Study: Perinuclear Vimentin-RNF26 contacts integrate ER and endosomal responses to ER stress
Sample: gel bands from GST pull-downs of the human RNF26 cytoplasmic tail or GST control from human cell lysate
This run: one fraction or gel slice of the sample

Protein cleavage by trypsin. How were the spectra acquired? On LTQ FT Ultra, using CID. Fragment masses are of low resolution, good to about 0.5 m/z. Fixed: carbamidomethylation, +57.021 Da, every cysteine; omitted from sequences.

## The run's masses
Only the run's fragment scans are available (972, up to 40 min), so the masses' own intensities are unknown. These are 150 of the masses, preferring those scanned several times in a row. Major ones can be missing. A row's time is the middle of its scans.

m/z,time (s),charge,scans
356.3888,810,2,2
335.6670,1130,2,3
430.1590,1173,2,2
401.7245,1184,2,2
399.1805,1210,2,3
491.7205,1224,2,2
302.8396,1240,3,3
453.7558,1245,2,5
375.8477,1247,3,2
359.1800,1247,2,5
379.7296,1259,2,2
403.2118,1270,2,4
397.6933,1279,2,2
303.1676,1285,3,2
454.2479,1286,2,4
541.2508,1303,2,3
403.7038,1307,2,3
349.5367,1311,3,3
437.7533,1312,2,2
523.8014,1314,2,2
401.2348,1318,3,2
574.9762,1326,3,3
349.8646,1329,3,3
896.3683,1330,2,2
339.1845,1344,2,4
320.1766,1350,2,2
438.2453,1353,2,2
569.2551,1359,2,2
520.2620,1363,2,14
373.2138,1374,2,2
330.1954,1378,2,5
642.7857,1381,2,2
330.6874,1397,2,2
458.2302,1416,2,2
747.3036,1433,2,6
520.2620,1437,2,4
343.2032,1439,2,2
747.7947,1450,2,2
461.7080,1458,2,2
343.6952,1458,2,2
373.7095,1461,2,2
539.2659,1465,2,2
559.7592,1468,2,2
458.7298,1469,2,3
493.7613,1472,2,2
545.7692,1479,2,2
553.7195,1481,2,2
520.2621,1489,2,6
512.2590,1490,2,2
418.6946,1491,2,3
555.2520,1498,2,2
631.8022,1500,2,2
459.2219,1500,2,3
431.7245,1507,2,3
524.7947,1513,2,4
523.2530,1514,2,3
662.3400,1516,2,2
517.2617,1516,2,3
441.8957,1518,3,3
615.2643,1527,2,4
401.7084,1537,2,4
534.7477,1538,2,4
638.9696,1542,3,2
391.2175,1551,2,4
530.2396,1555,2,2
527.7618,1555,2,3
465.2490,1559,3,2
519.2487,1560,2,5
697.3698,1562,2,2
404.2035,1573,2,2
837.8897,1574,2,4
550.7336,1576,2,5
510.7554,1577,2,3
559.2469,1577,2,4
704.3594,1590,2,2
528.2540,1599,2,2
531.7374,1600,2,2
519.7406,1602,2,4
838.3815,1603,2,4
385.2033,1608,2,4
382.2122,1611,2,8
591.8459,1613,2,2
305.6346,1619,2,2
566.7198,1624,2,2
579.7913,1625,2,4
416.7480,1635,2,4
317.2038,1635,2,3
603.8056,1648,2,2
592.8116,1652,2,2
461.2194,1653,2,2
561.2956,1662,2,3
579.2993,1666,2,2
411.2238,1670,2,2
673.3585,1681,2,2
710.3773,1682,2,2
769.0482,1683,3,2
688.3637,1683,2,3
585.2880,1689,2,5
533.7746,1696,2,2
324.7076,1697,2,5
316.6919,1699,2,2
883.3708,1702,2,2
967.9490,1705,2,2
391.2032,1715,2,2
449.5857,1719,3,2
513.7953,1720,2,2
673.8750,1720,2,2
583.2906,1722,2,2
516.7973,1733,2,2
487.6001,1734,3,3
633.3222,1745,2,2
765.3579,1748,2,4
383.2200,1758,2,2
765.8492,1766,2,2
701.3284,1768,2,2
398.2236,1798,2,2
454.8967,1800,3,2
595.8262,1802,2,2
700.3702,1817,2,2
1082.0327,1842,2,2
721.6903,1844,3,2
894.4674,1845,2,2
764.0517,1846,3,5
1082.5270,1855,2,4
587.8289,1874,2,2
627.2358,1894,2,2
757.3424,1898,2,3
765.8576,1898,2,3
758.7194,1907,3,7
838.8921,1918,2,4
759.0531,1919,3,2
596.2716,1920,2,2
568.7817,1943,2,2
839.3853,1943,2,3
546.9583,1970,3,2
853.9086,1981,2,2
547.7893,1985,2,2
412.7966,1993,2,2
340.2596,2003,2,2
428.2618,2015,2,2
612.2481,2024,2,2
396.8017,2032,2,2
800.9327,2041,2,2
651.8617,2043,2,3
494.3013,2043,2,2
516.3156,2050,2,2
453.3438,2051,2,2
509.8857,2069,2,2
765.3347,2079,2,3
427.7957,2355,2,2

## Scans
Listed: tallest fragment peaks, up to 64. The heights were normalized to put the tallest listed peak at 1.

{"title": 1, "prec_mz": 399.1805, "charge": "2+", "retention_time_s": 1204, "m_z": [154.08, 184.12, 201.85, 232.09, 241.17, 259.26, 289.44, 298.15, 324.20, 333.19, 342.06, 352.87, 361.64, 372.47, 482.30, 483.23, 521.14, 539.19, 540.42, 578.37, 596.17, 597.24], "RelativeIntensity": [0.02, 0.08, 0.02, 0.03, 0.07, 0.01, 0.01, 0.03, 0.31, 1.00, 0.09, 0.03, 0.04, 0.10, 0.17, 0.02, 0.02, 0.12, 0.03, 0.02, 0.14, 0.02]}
Candidate: GGSGGSYGR [firm]
Matched peaks:
184.12 → b3-H2O
232.09 → y2
241.17 → b4-H2O
298.15 → b5-H2O
333.19 → y7-H2O++
342.06 → y7++
361.64 → y8-H2O++
482.30 → y4
483.23 → y4 iso1
521.14 → y5-H2O
539.19 → y5
578.37 → y6-H2O
596.17 → y6
597.24 → y6 iso1

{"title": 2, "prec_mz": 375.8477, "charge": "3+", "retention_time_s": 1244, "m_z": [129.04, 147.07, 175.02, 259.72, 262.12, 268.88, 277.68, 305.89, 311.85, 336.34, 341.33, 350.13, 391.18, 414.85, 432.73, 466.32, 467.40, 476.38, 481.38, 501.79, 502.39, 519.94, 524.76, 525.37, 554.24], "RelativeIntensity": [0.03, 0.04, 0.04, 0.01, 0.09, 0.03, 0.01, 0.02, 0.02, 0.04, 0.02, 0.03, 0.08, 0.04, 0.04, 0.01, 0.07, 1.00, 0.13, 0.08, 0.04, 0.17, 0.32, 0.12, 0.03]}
Candidate: SSSRGPYESR [firm]
Matched peaks:
147.07 → a2
262.12 → y2 or b3
391.18 → y3
476.38 → y8++ or b9++
519.94 → y9++

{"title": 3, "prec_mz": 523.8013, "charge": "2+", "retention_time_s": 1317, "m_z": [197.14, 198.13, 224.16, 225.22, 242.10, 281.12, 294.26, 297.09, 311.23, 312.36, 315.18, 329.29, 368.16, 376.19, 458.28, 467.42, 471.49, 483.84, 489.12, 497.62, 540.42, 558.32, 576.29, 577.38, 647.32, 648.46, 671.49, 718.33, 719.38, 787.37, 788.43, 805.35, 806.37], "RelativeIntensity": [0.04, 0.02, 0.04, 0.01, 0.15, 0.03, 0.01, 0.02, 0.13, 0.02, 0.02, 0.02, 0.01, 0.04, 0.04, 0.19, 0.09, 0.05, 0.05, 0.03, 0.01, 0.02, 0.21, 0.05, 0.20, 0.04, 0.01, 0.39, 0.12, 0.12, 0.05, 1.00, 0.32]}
Candidate: LKSAASLNSR [firm]
Matched peaks:
224.16 → b2-H2O
242.10 → b2
311.23 → b3-H2O
315.18 → y6-H2O++
329.29 → b3
376.19 → y3
458.28 → y9-H2O++
467.42 → y9++
489.12 → y4
576.29 → y5
577.38 → y5 iso1
647.32 → y6
648.46 → y6 iso1
718.33 → y7
719.38 → y7 iso1
787.37 → y8-H2O
805.35 → y8
806.37 → y8 iso1

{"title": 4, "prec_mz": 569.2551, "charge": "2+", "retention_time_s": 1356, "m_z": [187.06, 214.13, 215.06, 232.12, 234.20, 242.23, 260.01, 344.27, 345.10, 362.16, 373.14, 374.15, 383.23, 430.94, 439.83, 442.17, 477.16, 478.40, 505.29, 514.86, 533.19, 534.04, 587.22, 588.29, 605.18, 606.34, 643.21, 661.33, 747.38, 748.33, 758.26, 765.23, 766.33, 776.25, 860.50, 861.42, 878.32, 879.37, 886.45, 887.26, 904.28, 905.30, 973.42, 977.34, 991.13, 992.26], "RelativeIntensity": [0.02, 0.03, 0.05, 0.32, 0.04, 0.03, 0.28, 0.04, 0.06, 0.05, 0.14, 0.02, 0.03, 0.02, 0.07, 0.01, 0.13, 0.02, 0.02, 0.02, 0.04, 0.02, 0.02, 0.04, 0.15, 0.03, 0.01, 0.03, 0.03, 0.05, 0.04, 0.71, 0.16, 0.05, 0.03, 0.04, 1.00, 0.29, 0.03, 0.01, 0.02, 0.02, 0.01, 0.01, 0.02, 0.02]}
Candidate: CVICQDQSK [firm]
Matched peaks:
232.12 → a2
234.20 → y2
260.01 → b2
362.16 → y3
373.14 → b3
374.15 → b3 iso1
383.23 → y6++
439.83 → y7++
477.16 → y4
533.19 → b4
587.22 → y5-H2O
588.29 → y5-NH3
605.18 → y5
606.34 → y5 iso1
643.21 → b5-H2O
661.33 → b5
747.38 → y6-H2O
758.26 → b6-H2O
765.23 → y6
766.33 → y6 iso1
776.25 → b6
878.32 → y7
879.37 → y7 iso1
904.28 → b7

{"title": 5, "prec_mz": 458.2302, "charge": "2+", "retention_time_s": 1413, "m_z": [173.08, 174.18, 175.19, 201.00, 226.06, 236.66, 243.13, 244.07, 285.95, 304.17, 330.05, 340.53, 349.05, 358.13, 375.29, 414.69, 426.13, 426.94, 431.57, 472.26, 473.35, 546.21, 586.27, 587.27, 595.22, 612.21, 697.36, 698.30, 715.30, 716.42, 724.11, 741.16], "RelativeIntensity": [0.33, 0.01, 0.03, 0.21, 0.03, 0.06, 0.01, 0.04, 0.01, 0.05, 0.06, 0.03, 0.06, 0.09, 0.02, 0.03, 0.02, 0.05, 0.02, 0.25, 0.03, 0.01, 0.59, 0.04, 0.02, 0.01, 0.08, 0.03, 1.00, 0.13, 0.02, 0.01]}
Candidate: SLENPAER [firm]
Matched peaks:
173.08 → a2
175.19 → y1
201.00 → b2
236.66 → y4++
304.17 → y2
330.05 → b3
358.13 → y3-NH3 or y6++
375.29 → y3
414.69 → y7++
426.13 → b4-H2O
472.26 → y4
473.35 → y4 iso1
586.27 → y5
587.27 → y5 iso1
697.36 → y6-H2O
715.30 → y6
716.42 → y6 iso1

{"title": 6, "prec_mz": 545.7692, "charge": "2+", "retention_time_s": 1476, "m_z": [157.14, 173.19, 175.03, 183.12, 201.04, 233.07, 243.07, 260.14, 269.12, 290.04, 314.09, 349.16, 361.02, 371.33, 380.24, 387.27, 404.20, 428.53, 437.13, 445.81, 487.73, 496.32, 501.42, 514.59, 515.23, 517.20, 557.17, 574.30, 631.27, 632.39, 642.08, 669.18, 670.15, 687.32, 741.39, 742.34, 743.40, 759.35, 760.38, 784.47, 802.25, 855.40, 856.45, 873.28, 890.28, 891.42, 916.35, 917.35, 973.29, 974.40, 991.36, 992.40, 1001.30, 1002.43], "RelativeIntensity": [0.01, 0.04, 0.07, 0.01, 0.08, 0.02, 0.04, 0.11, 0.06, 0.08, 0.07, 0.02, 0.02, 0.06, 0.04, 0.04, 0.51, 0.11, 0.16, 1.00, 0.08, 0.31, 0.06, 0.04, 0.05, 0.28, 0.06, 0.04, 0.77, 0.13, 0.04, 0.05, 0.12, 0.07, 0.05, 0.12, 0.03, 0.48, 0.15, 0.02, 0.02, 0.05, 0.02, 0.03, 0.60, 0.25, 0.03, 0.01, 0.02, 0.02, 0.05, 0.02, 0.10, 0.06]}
Candidate: VTMQNLNDR [firm]
Matched peaks:
173.19 → a2
175.03 → y1
201.04 → b2
290.04 → y2
314.09 → b3-H2O
380.24 → y6++
404.20 → y3
437.13 → y7-H2O++ or y7-NH3++
445.81 → y7++
496.32 → y8++
517.20 → y4
557.17 → b5-NH3
574.30 → b5
631.27 → y5
632.39 → y5 iso1
669.18 → b6-H2O
670.15 → b6-NH3
687.32 → b6
741.39 → y6-H2O
742.34 → y6-NH3
743.40 → y6-NH3 iso1
759.35 → y6
760.38 → y6 iso1
873.28 → y7-NH3
890.28 → y7
891.42 → y7 iso1
916.35 → b8
917.35 → b8 iso1
974.40 → y8-NH3
991.36 → y8
992.40 → y8 iso1

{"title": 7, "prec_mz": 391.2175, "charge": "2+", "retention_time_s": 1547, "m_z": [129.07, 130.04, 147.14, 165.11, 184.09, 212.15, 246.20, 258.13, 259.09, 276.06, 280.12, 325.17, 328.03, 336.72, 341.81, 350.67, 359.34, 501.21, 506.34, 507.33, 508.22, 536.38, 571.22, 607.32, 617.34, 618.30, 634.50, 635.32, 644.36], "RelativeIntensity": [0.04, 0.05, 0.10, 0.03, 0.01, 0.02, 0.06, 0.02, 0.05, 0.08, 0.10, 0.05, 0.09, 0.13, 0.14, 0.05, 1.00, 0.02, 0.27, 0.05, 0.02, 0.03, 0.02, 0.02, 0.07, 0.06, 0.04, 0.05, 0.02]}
Candidate: GAFVLM(+15.99)K [good]
Matched peaks:
130.04 → y1-NH3
147.14 → y1
258.13 → b3-H2O
259.09 → b3-NH3
506.34 → y4
507.33 → y4 iso1
607.32 → a6
617.34 → b6-H2O
635.32 → b6

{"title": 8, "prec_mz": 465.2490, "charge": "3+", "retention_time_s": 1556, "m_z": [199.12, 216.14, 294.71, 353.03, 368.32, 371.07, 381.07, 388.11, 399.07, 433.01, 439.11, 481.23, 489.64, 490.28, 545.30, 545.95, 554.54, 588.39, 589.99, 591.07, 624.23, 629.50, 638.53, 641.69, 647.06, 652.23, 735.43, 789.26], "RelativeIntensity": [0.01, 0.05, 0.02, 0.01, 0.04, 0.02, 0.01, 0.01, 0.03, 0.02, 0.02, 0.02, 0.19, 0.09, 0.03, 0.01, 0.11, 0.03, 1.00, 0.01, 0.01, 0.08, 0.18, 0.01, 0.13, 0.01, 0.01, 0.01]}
Candidate: TNAENEFVTIKK [firm]
Matched peaks:
216.14 → b2
368.32 → y6++
399.07 → b4-NH3
433.01 → y7++
489.64 → y8++
545.30 → y9-H2O++
554.54 → y9++
588.39 → y5
589.99 → y10++
647.06 → y11++
735.43 → y6

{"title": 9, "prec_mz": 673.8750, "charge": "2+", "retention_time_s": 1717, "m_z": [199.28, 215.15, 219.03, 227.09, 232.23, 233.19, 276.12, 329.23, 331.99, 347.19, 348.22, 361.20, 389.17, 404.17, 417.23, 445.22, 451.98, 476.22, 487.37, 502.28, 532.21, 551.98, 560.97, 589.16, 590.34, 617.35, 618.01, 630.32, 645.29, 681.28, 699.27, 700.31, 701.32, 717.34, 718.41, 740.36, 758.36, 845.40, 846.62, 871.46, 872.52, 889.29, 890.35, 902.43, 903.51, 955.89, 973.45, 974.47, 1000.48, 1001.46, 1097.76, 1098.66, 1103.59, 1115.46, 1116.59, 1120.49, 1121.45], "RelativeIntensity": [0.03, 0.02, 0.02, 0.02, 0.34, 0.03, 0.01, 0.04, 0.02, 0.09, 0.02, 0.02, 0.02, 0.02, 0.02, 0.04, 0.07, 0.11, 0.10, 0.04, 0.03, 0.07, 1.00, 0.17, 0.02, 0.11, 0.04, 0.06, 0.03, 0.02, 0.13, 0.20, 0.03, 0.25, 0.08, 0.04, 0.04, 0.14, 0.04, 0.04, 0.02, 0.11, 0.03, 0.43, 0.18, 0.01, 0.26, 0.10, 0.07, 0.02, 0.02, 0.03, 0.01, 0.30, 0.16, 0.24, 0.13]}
Candidate: LIFAGKQLEDGR [firm]
Matched peaks:
199.28 → a2
215.15 → y2-NH3
227.09 → b2
232.23 → y2
347.19 → y3
417.23 → a4
445.22 → b4
476.22 → y4
487.37 → y9++
502.28 → b5
560.97 → y10++
589.16 → y5
590.34 → y5 iso1
617.35 → y11++
630.32 → b6
699.27 → y6-H2O
700.31 → y6-NH3
701.32 → y6-NH3 iso1
717.34 → y6
718.41 → y6 iso1
740.36 → b7-H2O
758.36 → b7
845.40 → y7
871.46 → b8
872.52 → b8 iso1
902.43 → y8
903.51 → y8 iso1
973.45 → y9
974.47 → y9 iso1
1000.48 → b9
1001.46 → b9 iso1
1098.66 → b10-NH3
1103.59 → y10-NH3
1115.46 → b10
1116.59 → b10 iso1
1120.49 → y10
1121.45 → y10 iso1

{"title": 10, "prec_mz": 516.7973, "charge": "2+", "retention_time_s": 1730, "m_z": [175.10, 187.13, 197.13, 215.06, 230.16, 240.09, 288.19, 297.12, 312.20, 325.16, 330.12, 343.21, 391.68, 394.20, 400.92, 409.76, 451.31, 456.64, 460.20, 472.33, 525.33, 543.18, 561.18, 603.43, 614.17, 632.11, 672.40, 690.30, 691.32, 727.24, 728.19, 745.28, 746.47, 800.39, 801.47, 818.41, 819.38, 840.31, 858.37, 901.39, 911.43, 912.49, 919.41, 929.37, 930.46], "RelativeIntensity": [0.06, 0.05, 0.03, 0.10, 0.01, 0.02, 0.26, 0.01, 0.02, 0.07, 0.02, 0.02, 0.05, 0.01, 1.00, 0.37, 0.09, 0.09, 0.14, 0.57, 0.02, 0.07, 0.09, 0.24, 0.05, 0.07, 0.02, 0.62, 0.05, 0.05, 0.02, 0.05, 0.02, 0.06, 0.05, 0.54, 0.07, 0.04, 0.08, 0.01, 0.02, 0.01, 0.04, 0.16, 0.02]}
Candidate: LTQSMAIIR [firm]
Matched peaks:
175.10 → y1
187.13 → a2
197.13 → b2-H2O
215.06 → b2
288.19 → y2
325.16 → b3-H2O
343.21 → b3
409.76 → y7++
451.31 → y8-H2O++
460.20 → y8++
472.33 → y4
543.18 → b5-H2O
561.18 → b5
603.43 → y5
614.17 → b6-H2O
632.11 → b6
690.30 → y6
691.32 → y6 iso1
727.24 → b7-H2O
745.28 → b7
746.47 → b7 iso1
800.39 → y7-H2O
818.41 → y7
819.38 → y7 iso1
840.31 → b8-H2O
858.37 → b8
901.39 → y8-H2O
919.41 → y8

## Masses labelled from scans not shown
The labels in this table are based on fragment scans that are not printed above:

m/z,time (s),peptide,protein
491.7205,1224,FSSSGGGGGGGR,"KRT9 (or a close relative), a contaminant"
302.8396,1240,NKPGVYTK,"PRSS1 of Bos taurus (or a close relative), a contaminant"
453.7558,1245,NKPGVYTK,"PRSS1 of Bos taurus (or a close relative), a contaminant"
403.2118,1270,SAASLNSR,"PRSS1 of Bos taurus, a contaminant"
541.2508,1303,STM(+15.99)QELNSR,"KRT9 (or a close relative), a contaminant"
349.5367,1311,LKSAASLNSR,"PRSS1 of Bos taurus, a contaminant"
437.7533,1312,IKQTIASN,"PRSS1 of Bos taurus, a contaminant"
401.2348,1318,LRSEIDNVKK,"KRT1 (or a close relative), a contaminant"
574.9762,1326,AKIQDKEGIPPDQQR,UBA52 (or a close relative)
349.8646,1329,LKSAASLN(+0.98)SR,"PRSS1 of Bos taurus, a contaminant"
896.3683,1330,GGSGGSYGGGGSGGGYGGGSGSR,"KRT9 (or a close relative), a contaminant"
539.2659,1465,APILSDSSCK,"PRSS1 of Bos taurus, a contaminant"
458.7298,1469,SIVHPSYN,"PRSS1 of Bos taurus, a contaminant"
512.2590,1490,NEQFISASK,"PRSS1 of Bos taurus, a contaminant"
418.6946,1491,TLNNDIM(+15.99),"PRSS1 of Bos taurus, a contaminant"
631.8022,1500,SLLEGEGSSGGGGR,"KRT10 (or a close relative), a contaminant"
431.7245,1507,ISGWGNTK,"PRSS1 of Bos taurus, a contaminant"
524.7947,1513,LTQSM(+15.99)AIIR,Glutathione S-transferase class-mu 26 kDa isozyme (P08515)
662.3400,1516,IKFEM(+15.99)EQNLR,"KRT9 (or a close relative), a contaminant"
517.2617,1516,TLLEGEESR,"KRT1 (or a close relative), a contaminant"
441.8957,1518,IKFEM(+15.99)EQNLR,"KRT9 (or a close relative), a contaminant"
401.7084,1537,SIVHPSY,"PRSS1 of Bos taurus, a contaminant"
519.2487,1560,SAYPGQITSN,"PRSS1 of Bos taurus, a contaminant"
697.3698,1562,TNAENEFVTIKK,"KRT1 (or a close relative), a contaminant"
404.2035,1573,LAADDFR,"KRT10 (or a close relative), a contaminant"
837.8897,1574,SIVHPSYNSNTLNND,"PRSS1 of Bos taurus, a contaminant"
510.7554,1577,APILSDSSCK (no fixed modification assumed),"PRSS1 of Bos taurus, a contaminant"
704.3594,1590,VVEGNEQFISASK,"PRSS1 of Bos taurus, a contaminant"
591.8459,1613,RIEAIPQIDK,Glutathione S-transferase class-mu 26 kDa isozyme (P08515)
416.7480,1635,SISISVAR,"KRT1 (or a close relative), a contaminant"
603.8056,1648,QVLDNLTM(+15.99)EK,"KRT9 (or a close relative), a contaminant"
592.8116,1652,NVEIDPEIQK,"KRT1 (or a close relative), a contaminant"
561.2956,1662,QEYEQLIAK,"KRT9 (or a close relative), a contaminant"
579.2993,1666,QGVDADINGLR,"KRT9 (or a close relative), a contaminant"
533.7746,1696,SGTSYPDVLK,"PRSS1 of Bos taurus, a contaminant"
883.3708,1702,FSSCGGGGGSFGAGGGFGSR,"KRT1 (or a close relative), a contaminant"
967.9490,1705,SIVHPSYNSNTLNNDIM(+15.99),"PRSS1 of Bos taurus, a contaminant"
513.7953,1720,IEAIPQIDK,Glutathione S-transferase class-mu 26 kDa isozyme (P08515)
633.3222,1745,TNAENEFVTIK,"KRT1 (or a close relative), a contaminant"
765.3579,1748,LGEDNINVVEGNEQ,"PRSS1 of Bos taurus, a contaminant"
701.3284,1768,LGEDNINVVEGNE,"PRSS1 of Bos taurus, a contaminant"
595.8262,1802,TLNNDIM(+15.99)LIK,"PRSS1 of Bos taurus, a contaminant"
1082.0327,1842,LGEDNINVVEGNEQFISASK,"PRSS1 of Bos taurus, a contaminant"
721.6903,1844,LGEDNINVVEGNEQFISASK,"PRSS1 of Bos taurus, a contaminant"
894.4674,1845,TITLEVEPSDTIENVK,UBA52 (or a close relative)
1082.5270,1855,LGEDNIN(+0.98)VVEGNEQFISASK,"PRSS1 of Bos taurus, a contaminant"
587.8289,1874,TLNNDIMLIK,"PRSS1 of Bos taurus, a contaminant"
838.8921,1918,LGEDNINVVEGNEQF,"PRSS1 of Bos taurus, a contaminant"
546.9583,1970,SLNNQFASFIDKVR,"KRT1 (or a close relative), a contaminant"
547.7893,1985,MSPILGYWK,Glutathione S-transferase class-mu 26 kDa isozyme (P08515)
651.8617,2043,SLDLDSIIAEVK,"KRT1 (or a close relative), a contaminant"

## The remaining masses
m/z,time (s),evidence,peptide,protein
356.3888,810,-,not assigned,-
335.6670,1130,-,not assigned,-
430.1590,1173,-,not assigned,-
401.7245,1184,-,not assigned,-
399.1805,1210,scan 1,GGSGGSYGR,"KRT9 (or a close relative), a contaminant"
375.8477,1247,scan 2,SSSRGPYESR,"HRNR, a contaminant"
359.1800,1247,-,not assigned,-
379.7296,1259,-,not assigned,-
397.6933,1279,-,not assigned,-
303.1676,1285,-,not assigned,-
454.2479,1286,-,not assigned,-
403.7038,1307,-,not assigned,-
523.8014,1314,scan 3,LKSAASLNSR,"PRSS1 of Bos taurus, a contaminant"
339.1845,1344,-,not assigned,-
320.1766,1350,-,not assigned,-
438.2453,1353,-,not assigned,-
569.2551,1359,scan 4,CVICQDQSK,RNF26
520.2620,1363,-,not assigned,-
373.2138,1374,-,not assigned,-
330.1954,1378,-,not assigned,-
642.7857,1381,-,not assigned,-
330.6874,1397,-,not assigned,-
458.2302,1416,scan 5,SLENPAER,TAX1BP1
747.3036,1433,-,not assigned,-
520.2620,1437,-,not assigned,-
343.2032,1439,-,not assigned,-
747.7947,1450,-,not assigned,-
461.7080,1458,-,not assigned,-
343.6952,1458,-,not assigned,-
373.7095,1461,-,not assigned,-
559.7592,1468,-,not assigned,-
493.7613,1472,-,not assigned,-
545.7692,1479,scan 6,VTMQNLNDR,"KRT10 (or a close relative), a contaminant"
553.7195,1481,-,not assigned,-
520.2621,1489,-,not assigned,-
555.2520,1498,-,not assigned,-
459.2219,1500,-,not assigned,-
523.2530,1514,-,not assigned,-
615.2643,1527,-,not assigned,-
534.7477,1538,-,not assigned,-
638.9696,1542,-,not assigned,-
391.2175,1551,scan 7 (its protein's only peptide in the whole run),GAFVLM(+15.99)K,HSPA9 (rests on one peptide)
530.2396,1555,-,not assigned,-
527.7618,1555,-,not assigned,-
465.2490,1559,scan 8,TNAENEFVTIKK,"KRT1 (or a close relative), a contaminant"
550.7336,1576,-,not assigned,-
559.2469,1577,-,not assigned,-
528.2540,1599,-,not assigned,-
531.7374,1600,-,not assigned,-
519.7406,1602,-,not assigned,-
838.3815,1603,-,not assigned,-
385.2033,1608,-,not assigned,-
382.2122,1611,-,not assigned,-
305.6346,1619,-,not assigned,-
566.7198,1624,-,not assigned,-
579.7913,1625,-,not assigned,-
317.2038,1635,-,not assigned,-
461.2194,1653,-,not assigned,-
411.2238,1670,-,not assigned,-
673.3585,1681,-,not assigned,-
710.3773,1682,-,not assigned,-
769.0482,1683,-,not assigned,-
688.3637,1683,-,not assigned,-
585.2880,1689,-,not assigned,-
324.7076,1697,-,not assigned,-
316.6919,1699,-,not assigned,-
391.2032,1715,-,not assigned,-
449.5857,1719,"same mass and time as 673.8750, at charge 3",LIFAGKQLEDGR,UBA52 (or a close relative)
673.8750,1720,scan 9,LIFAGKQLEDGR,UBA52 (or a close relative)
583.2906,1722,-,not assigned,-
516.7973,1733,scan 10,LTQSMAIIR,Glutathione S-transferase class-mu 26 kDa isozyme (P08515)
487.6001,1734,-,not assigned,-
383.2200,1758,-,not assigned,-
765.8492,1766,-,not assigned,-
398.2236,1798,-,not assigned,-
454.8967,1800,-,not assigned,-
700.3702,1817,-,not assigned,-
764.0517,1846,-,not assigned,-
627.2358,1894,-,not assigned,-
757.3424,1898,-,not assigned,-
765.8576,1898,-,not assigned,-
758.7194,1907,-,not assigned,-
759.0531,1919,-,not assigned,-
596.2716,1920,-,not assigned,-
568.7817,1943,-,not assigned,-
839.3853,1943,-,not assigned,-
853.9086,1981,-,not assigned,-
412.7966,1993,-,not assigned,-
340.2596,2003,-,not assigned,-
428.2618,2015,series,"probably an ethoxylated polymer, one of a series with steps of C2H4O",-
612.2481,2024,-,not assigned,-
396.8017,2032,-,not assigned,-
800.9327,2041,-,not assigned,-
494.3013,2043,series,"probably an ethoxylated polymer, one of a series with steps of C2H4O",-
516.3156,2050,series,"probably an ethoxylated polymer, one of a series with steps of C2H4O",-
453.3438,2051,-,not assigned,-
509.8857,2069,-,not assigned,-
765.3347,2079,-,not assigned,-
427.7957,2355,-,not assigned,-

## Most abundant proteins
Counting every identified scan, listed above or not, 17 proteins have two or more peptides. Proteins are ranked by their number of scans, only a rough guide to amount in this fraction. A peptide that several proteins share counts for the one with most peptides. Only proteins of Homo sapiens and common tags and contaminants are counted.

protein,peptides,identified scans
"Serine protease 1 (PRSS1, P00760, Bos taurus), a common contaminant",50,141
"Ubiquitin-ribosomal protein eL40 fusion protein (UBA52, P62987) (or a close relative)",8,73
"Keratin, type II cytoskeletal 1 (KRT1, P04264), a common contaminant",32,55
"Keratin, type I cytoskeletal 9 (KRT9, P35527), a common contaminant",17,43
"Glutathione S-transferase class-mu 26 kDa isozyme (P08515, Schistosoma japonicum)",13,27
"Tax1-binding protein 1 (TAX1BP1, Q86VP1)",21,23
"Keratin, type I cytoskeletal 10 (KRT10, P13645), a common contaminant",13,22
"E3 ubiquitin-protein ligase RNF26 (RNF26, Q9BY78)",6,10
"Hornerin (HRNR, Q86YZ3), a common contaminant",5,8
"Keratin, type II cytoskeletal 6B (KRT6B, P04259) (or a close relative), a common contaminant",5,5
"Keratin, type II cytoskeletal 2 epidermal (KRT2, P35908), a common contaminant",5,5
"RanBP-type and C3HC4-type zinc finger-containing protein 1 (RBCK1, Q9BYM8)",4,4
"Keratin, type I cytoskeletal 14 (KRT14, P02533), a common contaminant",3,4
"E3 ubiquitin-protein ligase RNF31 (RNF31, Q96EP0)",3,3
"Glutathione S-transferase P (GSTP1, P09211)",3,3
"Sequestosome-1 (SQSTM1, Q13501)",2,2
"ATPase WRNIP1 (WRNIP1, Q96S55)",2,2